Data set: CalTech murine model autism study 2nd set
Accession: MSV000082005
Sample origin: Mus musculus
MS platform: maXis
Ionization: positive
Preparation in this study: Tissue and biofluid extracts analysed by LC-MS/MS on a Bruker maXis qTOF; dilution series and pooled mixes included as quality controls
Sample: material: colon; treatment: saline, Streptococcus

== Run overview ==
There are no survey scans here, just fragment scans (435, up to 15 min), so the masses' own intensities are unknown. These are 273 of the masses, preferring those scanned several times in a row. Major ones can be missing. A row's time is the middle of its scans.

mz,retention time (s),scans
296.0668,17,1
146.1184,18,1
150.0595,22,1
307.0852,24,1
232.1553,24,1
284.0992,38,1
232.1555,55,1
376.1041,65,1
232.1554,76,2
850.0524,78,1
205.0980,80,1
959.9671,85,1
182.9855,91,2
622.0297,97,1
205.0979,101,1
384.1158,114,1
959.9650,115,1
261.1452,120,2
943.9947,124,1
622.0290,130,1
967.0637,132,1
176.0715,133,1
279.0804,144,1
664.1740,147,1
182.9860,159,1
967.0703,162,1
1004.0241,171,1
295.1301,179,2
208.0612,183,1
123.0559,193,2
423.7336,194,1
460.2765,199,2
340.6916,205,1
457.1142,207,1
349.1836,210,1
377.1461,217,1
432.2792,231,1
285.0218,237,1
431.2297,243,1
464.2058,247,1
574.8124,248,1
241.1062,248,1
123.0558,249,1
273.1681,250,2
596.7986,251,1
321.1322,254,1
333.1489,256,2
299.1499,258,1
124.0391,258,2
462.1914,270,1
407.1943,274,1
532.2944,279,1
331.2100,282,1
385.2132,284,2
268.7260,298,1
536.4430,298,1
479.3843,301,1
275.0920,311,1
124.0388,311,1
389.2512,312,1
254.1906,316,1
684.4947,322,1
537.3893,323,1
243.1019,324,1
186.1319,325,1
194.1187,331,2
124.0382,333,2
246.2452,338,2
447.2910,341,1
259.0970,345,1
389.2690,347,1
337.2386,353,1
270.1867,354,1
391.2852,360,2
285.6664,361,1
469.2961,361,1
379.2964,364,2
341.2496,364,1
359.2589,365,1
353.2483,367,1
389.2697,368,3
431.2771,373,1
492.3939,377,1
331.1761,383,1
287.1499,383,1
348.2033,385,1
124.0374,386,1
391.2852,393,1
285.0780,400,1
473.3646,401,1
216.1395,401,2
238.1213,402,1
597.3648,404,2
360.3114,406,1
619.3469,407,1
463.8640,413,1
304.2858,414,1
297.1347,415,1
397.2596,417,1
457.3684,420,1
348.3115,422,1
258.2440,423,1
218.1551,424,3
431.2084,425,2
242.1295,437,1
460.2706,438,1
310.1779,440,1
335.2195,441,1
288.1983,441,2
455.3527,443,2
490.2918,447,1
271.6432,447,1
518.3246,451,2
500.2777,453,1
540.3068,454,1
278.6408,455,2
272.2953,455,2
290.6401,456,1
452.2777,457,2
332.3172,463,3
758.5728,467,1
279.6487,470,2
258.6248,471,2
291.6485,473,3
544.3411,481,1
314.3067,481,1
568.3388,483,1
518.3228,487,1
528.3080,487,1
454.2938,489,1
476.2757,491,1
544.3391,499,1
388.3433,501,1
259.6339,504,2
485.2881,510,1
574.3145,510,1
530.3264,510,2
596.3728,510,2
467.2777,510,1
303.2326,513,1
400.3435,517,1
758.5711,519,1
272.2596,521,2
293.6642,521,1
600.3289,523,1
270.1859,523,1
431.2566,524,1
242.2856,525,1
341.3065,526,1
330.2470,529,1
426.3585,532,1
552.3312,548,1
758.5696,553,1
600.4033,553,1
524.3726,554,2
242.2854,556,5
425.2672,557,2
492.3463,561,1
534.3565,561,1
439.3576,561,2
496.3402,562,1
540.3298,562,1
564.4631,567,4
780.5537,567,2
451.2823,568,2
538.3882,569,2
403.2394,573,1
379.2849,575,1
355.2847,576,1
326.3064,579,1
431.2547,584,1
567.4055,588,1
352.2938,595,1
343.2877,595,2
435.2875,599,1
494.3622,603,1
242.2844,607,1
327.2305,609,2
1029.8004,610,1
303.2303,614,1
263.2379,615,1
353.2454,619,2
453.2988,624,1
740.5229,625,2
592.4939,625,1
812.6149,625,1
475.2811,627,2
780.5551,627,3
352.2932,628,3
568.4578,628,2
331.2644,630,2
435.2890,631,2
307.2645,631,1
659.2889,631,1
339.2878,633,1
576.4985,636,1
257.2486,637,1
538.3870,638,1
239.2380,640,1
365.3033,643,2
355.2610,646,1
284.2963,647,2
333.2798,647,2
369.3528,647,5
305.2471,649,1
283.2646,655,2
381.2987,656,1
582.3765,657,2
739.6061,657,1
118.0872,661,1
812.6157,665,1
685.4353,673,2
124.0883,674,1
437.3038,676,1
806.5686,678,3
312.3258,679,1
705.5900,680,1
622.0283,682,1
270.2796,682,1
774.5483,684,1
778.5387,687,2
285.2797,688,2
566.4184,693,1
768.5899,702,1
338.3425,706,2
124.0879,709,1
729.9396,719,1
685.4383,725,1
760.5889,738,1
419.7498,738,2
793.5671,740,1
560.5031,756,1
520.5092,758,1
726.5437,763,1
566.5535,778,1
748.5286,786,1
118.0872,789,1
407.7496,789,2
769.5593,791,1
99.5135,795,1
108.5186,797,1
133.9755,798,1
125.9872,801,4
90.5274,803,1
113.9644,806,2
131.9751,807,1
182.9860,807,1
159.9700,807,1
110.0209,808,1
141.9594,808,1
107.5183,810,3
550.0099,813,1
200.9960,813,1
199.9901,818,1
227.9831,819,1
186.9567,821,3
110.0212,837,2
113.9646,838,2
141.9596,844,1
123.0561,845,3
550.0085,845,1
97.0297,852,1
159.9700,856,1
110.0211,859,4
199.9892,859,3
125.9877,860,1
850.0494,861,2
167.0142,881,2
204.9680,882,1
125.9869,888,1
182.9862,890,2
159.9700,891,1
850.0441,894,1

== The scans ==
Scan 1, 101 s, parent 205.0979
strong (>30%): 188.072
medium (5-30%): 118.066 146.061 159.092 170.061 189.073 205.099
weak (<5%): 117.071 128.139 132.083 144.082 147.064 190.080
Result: [M+H]+ of Tryptophan (C11H12N2O2); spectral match. NC(Cc1c[nH]c2ccccc12)C(=O)O Alternative with the same formula: O=C(O)CNCc1c[nH]c2ccccc12.
Peak assignments:
  118.066: C8H8N+
  144.082: C10H10N+
  146.061: C9H8NO+
  159.092: C10H11N2+
  170.061: C11H8NO+
  188.072: C11H10NO2+
  205.099: C11H13N2O2+ precursor

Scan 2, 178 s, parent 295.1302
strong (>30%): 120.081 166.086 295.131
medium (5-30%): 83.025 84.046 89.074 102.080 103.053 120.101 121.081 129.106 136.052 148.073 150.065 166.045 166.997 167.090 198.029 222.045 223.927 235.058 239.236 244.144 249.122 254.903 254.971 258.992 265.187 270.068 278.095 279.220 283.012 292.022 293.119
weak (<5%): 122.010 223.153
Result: Tentatively Glutamylphenylalanine, NC(CCC(=O)NC(Cc1ccccc1)C(=O)O)C(=O)O or a related isomer (C14H18N2O5, [M+H]+). Confidence 0.56.
Peak assignments:
  83.025: C3H3N2O+
  84.046: C4H6NO+
  120.081: C8H10N+
  120.101: C5H14NO2+
  122.010: C2H4NO5+
  136.052: C8H8O2+•
  198.029: C7H6N2O5+•
  295.131: C14H19N2O5+ precursor
Structure candidates for C14H18N2O5 [M+H]+, most likely first:
  Glutamylphenylalanine, NC(CCC(=O)NC(Cc1ccccc1)C(=O)O)C(=O)O (36%)
  CC(=O)NC(CO)C(=O)NC(Cc1ccccc1)C(=O)O (4%)
  other (60%)

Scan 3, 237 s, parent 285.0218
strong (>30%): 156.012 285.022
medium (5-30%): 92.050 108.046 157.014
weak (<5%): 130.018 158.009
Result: [M+H]+, C10H9ClN4O2S, Nc1ccc(S(=O)(=O)Nc2ccc(Cl)nn2)cc1, Sulfachloropyridazine [level 2] The isomer Sulfaclozine (Nc1ccc(S(=O)(=O)Nc2cncc(Cl)n2)cc1) fits about as well.
Peak assignments:
  92.050: C6H6N+
  108.046: C6H6NO+
  130.018: C4H5ClN3+
  156.012: C6H6NO2S+
  285.022: C10H10ClN4O2S+ precursor

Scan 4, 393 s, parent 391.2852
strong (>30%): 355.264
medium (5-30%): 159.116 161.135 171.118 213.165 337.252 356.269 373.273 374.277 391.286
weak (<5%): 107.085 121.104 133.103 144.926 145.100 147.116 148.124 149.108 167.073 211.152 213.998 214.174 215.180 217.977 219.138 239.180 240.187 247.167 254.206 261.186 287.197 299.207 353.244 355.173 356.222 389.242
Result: Tentative: cholic acid (C24H40O5, [M+H-H2O]+), CC(CCC(=O)O)C1CCC2C3C(O)CC4CC(O)CCC4(C)C3CC(O)C12C, or a close isomer.
Peak assignments:
  133.103: C10H13+
  171.118: C13H15+
  213.165: C16H21+
  215.180: C16H23+
  337.252: C24H33O+
  355.264: C24H35O2+
  373.273: C24H37O3+
  391.286: C24H39O4+ precursor

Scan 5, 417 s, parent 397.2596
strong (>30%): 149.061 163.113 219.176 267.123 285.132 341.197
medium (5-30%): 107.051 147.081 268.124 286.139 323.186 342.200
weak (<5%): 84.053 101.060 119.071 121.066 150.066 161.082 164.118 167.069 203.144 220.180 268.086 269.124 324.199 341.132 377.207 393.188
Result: Tentatively CC(C)(C)c1cc(CCC(=O)OCC(CO)(CO)CO)cc(C(C)(C)C)c1O or a related isomer (C22H36O6, [M+H]+). Confidence 0.53. Class: Fatty Acyls.
Peak assignments:
  147.081: C10H11O+
  149.061: C9H9O2+
  163.113: C11H15O+
  203.144: C14H19O+
  219.176: C15H23O+
  267.123: C14H19O5+
  323.186: C18H27O5+
  341.197: C18H29O6+
Structure candidates for C22H36O6 [M+H]+, most likely first:
  CC(C)(C)c1cc(CCC(=O)OCC(CO)(CO)CO)cc(C(C)(C)C)c1O (45%)
  other (55%)

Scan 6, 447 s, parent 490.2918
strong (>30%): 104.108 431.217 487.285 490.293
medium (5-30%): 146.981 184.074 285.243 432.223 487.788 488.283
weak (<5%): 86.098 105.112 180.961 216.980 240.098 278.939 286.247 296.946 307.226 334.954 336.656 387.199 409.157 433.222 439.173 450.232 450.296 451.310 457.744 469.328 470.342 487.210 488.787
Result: Lipid LPC 14:0 (C22H46NO7P, [M+Na]+); chains and positions are not fixed. Confidence 0.98.
Peak assignments:
  86.098: C5H12N+
  104.108: C5H14NO+
  285.243: C17H33O3+
  431.217: C19H37NaO7P+
  490.293: C22H46NNaO7P+ precursor

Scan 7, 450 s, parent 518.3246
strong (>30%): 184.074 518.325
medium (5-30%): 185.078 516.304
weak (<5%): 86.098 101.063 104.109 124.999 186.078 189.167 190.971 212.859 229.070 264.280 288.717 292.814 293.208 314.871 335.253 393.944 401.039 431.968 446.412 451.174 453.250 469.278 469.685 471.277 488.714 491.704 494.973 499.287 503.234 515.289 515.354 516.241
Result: Level 3: LPC 18:3 | C26H48NO7P | [M+H]+.
Peak assignments:
  184.074: C5H15NO4P+
  518.325: C26H49NO7P+ precursor

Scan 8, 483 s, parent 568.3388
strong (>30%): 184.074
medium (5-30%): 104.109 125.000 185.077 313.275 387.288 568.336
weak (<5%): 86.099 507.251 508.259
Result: Level 3: LPC 22:6 | C30H50NO7P | [M+H]+.
Peak assignments:
  125.000: C2H6O4P+
  184.074: C5H15NO4P+
  313.275: C19H37O3+

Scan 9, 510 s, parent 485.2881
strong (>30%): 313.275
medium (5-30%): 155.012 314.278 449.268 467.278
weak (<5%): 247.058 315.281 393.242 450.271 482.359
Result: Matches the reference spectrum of LPG 16:0: C22H45O9P, ion [M+H]+.
Peak assignments:
  155.012: C3H8O5P+
  247.058: C6H16O8P+
  313.275: C19H37O3+
  393.242: C19H38O6P+
  449.268: C22H42O7P+

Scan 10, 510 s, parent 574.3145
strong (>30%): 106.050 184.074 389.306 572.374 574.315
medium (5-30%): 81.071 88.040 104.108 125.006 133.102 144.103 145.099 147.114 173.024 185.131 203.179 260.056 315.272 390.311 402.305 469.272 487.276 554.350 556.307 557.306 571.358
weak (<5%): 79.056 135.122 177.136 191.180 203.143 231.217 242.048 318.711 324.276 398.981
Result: Lipid LPS 22:4 (C28H48NO9P, [M+H]+); chains and positions are not fixed. Confidence 0.93.
Peak assignments:
  81.071: C6H9+
  88.040: C3H6NO2+
  104.108: C5H14NO+
  106.050: C3H8NO3+
  133.102: C10H13+
  144.103: C7H14NO2+
  184.074: C5H15NO4P+
  191.180: C14H23+
  203.143: C14H19O+
  315.272: C22H35O+
  389.306: C25H41O3+
  402.305: C25H40NO3+
  469.272: C25H42O6P+
  556.307: C28H47NO8P+
  574.315: C28H49NO9P+ precursor

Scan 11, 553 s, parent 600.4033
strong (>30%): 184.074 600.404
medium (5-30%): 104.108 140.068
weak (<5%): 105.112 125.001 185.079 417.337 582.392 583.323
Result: lysophosphatidylcholine; LPC 24:4; C32H58NO7P; [M+H]+.
Peak assignments:
  104.108: C5H14NO+
  125.001: C2H6O4P+
  184.074: C5H15NO4P+
  417.337: C27H45O3+
  600.404: C32H59NO7P+ precursor

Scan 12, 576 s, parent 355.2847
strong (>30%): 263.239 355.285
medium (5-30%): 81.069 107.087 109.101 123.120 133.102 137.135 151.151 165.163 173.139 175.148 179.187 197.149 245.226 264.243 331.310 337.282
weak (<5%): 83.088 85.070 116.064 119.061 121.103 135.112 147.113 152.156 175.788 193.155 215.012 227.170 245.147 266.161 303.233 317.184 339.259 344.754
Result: Likely the lipid MG 18:2 (C21H38O4, [M+H]+). Confidence 0.88.
Peak assignments:
  81.069: C6H9+
  107.087: C8H11+
  109.101: C8H13+
  121.103: C9H13+
  133.102: C10H13+
  175.148: C13H19+
  245.226: C18H29+
  263.239: C18H31O+
  303.233: C20H31O2+
  355.285: C21H39O4+ precursor

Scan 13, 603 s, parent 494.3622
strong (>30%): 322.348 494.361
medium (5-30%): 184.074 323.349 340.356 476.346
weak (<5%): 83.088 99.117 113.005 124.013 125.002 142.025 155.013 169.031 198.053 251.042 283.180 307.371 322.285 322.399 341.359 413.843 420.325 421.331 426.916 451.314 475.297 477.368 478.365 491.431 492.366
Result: Lipid LPE O-20:1 (C25H52NO6P, [M+H]+); chains and positions are not fixed. Confidence 0.93.
Peak assignments:
  125.002: C2H6O4P+
  184.074: C5H15NO4P+
  198.053: C5H13NO5P+
  322.348: C22H44N+
  420.325: C22H47NO4P+
  494.361: C25H53NO6P+ precursor

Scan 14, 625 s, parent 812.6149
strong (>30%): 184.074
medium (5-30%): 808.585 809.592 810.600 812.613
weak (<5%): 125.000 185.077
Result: phosphatidylcholine; PC 38:3; C46H86NO8P; [M+H]+.
Peak assignments:
  184.074: C5H15NO4P+
  812.613: C46H87NO8P+ precursor

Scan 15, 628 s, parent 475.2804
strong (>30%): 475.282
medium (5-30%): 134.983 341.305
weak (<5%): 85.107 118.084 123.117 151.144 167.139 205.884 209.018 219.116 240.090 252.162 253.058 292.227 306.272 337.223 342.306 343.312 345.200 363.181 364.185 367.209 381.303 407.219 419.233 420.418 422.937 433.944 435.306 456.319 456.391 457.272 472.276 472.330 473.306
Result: [M+Na]+ of C22H45O7P; probably CCCCCCCCCCCCCCCCCC(=O)OCC(O)COP(=O)(O)OC or a near isomer. Confidence 0.73.
Peak assignments:
  123.117: C9H15+
  134.983: CH5NaO4P+
  209.018: C4H11NaO6P+
  341.305: C21H41O3+
  407.219: C17H37NaO7P+
  457.272: C22H43NaO6P+
  475.282: C22H45NaO7P+ precursor

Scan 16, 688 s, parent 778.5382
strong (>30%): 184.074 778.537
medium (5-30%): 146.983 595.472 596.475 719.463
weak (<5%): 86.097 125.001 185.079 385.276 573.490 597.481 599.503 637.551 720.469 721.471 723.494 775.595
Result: Lipid PC 36:6 (C44H76NO8P, [M+H]+); chains and positions are not fixed. Confidence 0.99.
Peak assignments:
  86.097: C5H12N+
  125.001: C2H6O4P+
  184.074: C5H15NO4P+
  573.490: C37H65O4+
  719.463: C41H68O8P+
  778.537: C44H77NO8P+ precursor

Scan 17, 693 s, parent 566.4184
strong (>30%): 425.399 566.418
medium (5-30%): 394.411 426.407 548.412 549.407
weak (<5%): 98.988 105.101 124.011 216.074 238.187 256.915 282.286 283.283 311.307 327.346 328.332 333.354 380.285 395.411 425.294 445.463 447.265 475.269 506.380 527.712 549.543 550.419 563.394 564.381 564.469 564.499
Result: Fragments are those of a lysophosphatidylethanolamine. Mass fits LPE 24:0, C29H60NO7P, as [M+H]+.
Peak assignments:
  425.399: C27H53O3+
  548.412: C29H59NO6P+
  566.418: C29H61NO7P+ precursor

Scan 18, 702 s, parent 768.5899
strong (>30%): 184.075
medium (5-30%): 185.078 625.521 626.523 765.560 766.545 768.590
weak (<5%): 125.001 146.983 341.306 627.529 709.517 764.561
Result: Lipid PC O-36:4 (C44H82NO7P, [M+H]+); chains and positions are not fixed. Confidence 0.90.
Peak assignments:
  125.001: C2H6O4P+
  184.075: C5H15NO4P+
  768.590: C44H83NO7P+ precursor

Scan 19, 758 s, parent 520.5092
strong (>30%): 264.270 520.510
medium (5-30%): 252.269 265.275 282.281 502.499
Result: [M+H-H2O]+ of Cer 18:1;O2/16:0, C34H67NO3 (rule-based lipid annotation).
Peak assignments:
  252.269: C17H34N+
  264.270: C18H34N+
  282.281: C18H36NO+
  502.499: C34H64NO+
  520.510: C34H66NO2+ precursor

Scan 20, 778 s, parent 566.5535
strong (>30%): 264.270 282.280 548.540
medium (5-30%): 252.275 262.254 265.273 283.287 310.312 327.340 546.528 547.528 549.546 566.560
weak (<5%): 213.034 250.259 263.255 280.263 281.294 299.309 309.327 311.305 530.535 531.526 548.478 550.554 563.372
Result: Lipid: Cer 18:1;O2/18:0 (C36H71NO3, [M+H]+).
Peak assignments:
  262.254: C18H32N+
  264.270: C18H34N+
  282.280: C18H36NO+
  310.312: C20H40NO+
  548.540: C36H70NO2+
  566.560: C36H72NO3+ precursor

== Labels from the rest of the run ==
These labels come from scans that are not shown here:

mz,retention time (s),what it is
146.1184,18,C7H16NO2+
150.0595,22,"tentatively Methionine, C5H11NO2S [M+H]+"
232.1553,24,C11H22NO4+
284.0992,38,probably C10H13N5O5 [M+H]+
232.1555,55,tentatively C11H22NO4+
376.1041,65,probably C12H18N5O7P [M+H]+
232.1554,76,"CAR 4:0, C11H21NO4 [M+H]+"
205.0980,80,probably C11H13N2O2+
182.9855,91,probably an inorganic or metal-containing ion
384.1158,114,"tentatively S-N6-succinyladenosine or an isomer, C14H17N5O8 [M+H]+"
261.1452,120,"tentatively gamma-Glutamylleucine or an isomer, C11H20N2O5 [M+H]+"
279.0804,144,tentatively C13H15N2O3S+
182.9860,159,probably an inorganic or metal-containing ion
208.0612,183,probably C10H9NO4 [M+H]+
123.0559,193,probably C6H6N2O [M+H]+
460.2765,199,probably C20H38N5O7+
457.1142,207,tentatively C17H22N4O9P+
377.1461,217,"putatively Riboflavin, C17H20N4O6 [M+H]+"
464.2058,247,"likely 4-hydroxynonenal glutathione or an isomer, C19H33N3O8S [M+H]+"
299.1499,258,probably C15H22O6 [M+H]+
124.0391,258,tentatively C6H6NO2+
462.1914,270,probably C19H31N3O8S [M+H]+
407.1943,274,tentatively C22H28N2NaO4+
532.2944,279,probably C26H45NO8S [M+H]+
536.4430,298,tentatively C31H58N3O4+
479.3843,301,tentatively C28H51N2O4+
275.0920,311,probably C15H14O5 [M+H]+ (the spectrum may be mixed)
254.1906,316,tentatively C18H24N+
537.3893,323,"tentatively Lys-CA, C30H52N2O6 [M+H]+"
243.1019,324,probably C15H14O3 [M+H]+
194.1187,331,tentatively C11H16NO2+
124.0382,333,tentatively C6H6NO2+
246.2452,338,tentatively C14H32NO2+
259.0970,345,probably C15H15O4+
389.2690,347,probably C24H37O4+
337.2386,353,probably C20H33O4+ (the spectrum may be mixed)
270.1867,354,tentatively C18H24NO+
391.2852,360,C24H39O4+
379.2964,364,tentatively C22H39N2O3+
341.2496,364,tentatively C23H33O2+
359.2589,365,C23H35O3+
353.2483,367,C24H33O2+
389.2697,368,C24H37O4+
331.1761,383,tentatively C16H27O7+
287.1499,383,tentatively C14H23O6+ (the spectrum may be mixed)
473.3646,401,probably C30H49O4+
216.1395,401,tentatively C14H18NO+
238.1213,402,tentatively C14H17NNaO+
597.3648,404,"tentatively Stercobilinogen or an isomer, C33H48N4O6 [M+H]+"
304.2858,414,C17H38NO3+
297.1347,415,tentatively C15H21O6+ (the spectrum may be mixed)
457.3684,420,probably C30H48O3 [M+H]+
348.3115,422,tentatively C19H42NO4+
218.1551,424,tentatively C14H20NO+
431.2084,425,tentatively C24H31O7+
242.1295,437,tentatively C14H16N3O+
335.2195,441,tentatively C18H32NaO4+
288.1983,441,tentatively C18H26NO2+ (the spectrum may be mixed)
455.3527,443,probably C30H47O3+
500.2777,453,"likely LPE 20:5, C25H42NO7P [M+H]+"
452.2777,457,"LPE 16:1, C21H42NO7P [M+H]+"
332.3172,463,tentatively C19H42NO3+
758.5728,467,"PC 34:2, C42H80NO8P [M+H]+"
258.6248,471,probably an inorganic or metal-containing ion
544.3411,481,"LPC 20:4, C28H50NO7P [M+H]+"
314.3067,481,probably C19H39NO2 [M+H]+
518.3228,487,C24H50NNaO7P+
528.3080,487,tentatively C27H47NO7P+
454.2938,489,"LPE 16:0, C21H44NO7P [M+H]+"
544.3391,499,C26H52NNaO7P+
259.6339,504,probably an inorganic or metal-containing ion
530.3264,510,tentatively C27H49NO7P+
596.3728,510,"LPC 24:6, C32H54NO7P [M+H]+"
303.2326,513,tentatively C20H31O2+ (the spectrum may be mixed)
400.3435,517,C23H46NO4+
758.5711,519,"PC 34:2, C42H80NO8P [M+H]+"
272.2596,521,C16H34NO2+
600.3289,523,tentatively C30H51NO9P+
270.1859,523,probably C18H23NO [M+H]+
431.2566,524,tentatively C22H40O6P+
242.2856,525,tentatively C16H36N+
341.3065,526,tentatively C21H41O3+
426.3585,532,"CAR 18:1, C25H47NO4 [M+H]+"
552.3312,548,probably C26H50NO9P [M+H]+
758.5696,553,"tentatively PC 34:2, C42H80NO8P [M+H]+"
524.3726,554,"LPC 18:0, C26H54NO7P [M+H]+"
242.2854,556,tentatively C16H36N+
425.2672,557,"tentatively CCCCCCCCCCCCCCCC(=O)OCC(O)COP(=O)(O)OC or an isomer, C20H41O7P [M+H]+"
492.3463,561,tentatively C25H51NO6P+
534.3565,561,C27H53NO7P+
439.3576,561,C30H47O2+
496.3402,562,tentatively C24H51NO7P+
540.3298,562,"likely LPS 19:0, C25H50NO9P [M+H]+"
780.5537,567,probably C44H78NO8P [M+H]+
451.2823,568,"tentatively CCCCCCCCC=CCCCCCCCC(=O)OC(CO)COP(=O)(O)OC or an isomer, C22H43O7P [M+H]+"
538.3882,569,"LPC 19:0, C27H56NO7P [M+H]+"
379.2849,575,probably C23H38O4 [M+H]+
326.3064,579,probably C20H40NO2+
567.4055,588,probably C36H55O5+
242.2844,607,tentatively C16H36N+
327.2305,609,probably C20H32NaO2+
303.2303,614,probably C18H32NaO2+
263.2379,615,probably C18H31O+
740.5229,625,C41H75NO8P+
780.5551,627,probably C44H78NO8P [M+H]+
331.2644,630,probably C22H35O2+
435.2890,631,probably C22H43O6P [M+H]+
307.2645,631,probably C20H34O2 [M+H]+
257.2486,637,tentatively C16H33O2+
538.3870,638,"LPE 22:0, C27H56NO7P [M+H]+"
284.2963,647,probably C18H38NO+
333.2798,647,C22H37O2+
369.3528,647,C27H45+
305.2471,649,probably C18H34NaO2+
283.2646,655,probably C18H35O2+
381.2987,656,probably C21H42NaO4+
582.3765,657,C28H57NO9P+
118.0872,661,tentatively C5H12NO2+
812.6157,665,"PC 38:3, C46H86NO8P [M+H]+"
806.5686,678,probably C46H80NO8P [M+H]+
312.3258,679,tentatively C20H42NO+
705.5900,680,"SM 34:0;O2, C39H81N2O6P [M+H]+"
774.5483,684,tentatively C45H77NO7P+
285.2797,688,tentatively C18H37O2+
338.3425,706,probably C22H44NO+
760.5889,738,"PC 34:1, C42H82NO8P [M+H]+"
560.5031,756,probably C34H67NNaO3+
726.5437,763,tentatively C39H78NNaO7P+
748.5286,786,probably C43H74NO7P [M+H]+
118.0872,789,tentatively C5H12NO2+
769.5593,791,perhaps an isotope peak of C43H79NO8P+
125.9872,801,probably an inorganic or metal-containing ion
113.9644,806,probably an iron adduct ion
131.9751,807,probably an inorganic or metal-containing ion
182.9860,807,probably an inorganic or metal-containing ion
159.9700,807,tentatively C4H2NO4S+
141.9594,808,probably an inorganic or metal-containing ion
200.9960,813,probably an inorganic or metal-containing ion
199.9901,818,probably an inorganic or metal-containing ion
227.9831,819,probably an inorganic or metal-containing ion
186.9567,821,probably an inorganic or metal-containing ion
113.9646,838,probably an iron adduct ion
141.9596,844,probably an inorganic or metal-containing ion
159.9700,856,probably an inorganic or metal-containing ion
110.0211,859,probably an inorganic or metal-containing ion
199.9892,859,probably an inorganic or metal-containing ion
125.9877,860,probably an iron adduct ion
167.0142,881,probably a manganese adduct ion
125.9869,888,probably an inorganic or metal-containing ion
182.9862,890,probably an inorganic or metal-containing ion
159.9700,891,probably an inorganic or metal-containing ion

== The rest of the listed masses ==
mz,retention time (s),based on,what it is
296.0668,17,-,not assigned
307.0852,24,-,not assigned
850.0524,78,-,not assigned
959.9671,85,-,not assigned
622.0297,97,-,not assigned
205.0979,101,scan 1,"putatively Tryptophan or an isomer, C11H12N2O2 [M+H]+"
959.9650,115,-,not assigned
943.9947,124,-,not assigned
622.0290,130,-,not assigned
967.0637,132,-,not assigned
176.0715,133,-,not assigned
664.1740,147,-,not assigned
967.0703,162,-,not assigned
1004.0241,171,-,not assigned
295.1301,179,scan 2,"tentatively Glutamylphenylalanine or an isomer, C14H18N2O5 [M+H]+"
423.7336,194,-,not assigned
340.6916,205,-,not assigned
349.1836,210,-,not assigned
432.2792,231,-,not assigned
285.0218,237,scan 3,"putatively Sulfachloropyridazine or an isomer, C10H9ClN4O2S [M+H]+, often an added standard"
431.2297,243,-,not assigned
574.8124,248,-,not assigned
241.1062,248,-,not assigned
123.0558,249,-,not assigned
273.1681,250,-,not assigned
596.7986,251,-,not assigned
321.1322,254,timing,probably [M+Na]+ of the molecule that gives 299.1499 (C15H22O6)
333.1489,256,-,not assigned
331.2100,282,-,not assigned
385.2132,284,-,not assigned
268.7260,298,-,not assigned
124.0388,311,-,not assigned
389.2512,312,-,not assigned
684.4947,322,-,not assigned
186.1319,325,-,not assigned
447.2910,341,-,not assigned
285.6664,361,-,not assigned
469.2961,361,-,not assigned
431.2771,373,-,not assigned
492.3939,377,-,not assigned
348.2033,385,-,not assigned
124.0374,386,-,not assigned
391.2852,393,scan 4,"tentatively cholic acid or an isomer, C24H40O5 [M+H-H2O]+"
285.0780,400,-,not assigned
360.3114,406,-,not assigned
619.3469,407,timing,probably [M+Na]+ of the molecule that gives 597.3648 (tentatively Stercobilinogen or an isomer)
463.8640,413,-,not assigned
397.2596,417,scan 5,"tentatively CC(C)(C)c1cc(CCC(=O)OCC(CO)(CO)CO)cc(C(C)(C)C)c1O or an isomer, C22H36O6 [M+H]+, usually a lab contaminant"
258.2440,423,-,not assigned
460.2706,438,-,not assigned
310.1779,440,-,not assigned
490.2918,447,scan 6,"LPC 14:0, C22H46NO7P [M+Na]+"
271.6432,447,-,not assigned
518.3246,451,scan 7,"LPC 18:3, C26H48NO7P [M+H]+"
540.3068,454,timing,probably [M+Na]+ of the molecule that gives 518.3246 (LPC 18:3)
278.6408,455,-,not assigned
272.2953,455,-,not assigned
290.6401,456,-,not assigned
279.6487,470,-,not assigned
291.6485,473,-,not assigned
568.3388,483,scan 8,"LPC 22:6, C30H50NO7P [M+H]+"
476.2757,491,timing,probably [M+Na]+ of the molecule that gives 454.2938 (LPE 16:0)
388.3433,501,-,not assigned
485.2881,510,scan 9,"putatively LPG 16:0, C22H45O9P [M+H]+"
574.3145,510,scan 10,"LPS 22:4, C28H48NO9P [M+H]+"
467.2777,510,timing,probably [M+H-H2O]+ of the molecule that gives 485.2881 (putatively LPG 16:0)
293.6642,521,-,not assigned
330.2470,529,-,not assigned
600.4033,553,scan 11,"LPC 24:4, C32H58NO7P [M+H]+"
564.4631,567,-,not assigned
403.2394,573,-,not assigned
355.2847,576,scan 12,"likely MG 18:2, C21H38O4 [M+H]+"
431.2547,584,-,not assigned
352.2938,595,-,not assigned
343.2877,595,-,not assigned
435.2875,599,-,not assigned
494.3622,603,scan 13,"LPE O-20:1, C25H52NO6P [M+H]+"
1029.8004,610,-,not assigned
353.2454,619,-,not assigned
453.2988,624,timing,probably [M+H]+ of the molecule that gives 475.2811 (likely CCCCCCCCCCCCCCCCCC(=O)OCC(O)COP(=O)(O)OC or an isomer)
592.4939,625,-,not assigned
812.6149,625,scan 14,"PC 38:3, C46H86NO8P [M+H]+"
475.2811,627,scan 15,"likely CCCCCCCCCCCCCCCCCC(=O)OCC(O)COP(=O)(O)OC or an isomer, C22H45O7P [M+Na]+"
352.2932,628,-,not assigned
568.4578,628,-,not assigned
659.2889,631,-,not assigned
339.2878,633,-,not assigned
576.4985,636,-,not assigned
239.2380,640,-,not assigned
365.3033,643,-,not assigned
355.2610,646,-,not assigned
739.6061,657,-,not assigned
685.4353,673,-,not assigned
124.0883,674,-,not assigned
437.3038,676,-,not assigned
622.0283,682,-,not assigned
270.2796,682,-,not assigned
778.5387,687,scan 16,"PC 36:6, C44H76NO8P [M+H]+"
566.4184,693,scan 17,"LPE 24:0, C29H60NO7P [M+H]+"
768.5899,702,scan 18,"PC O-36:4, C44H82NO7P [M+H]+"
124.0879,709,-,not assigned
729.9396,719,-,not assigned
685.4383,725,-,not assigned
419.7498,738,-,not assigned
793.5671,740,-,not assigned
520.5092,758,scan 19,"Cer 18:1;O2/16:0, C34H67NO3 [M+H-H2O]+"
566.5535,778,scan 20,"Cer 18:1;O2/18:0, C36H71NO3 [M+H]+"
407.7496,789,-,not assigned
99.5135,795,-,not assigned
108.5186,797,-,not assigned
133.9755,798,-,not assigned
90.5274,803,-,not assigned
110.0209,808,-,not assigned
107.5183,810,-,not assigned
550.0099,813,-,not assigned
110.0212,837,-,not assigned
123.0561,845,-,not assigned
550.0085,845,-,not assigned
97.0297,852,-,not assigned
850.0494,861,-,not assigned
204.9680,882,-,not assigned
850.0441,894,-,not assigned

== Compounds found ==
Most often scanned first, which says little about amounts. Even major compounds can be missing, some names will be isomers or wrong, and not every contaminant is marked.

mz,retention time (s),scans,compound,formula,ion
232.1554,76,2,CAR 4:0,C11H21NO4,[M+H]+
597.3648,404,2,tentatively Stercobilinogen or an isomer,C33H48N4O6,[M+H]+
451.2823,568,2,tentatively CCCCCCCCC=CCCCCCCCC(=O)OC(CO)COP(=O)(O)OC or an isomer,C22H43O7P,[M+H]+
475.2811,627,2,likely CCCCCCCCCCCCCCCCCC(=O)OCC(O)COP(=O)(O)OC or an isomer,C22H45O7P,[M+Na]+
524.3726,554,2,LPC 18:0,C26H54NO7P,[M+H]+
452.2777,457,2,LPE 16:1,C21H42NO7P,[M+H]+
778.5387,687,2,PC 36:6,C44H76NO8P,[M+H]+
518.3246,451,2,LPC 18:3,C26H48NO7P,[M+H]+
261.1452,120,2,tentatively gamma-Glutamylleucine or an isomer,C11H20N2O5,[M+H]+
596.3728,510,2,LPC 24:6,C32H54NO7P,[M+H]+
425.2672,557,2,tentatively CCCCCCCCCCCCCCCC(=O)OCC(O)COP(=O)(O)OC or an isomer,C20H41O7P,[M+H]+
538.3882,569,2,LPC 19:0,C27H56NO7P,[M+H]+
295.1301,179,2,tentatively Glutamylphenylalanine or an isomer,C14H18N2O5,[M+H]+
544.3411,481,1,LPC 20:4,C28H50NO7P,[M+H]+
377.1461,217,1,putatively Riboflavin,C17H20N4O6,[M+H]+
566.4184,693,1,LPE 24:0,C29H60NO7P,[M+H]+
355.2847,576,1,likely MG 18:2,C21H38O4,[M+H]+
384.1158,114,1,tentatively S-N6-succinyladenosine or an isomer,C14H17N5O8,[M+H]+
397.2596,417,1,"tentatively CC(C)(C)c1cc(CCC(=O)OCC(CO)(CO)CO)cc(C(C)(C)C)c1O or an isomer, usually a lab contaminant",C22H36O6,[M+H]+
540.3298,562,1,likely LPS 19:0,C25H50NO9P,[M+H]+
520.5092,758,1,Cer 18:1;O2/16:0,C34H67NO3,[M+H-H2O]+
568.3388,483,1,LPC 22:6,C30H50NO7P,[M+H]+
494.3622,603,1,LPE O-20:1,C25H52NO6P,[M+H]+
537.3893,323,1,tentatively Lys-CA,C30H52N2O6,[M+H]+
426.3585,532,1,CAR 18:1,C25H47NO4,[M+H]+
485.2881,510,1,putatively LPG 16:0,C22H45O9P,[M+H]+
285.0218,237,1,"putatively Sulfachloropyridazine or an isomer, often an added standard",C10H9ClN4O2S,[M+H]+
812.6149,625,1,PC 38:3,C46H86NO8P,[M+H]+
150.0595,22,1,tentatively Methionine,C5H11NO2S,[M+H]+
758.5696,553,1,tentatively PC 34:2,C42H80NO8P,[M+H]+
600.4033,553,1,LPC 24:4,C32H58NO7P,[M+H]+
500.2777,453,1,likely LPE 20:5,C25H42NO7P,[M+H]+
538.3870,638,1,LPE 22:0,C27H56NO7P,[M+H]+
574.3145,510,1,LPS 22:4,C28H48NO9P,[M+H]+
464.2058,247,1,likely 4-hydroxynonenal glutathione or an isomer,C19H33N3O8S,[M+H]+
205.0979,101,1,putatively Tryptophan or an isomer,C11H12N2O2,[M+H]+
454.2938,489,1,LPE 16:0,C21H44NO7P,[M+H]+
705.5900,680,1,SM 34:0;O2,C39H81N2O6P,[M+H]+
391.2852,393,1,tentatively cholic acid or an isomer,C24H40O5,[M+H-H2O]+
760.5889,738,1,PC 34:1,C42H82NO8P,[M+H]+
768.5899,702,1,PC O-36:4,C44H82NO7P,[M+H]+
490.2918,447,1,LPC 14:0,C22H46NO7P,[M+Na]+
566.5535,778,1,Cer 18:1;O2/18:0,C36H71NO3,[M+H]+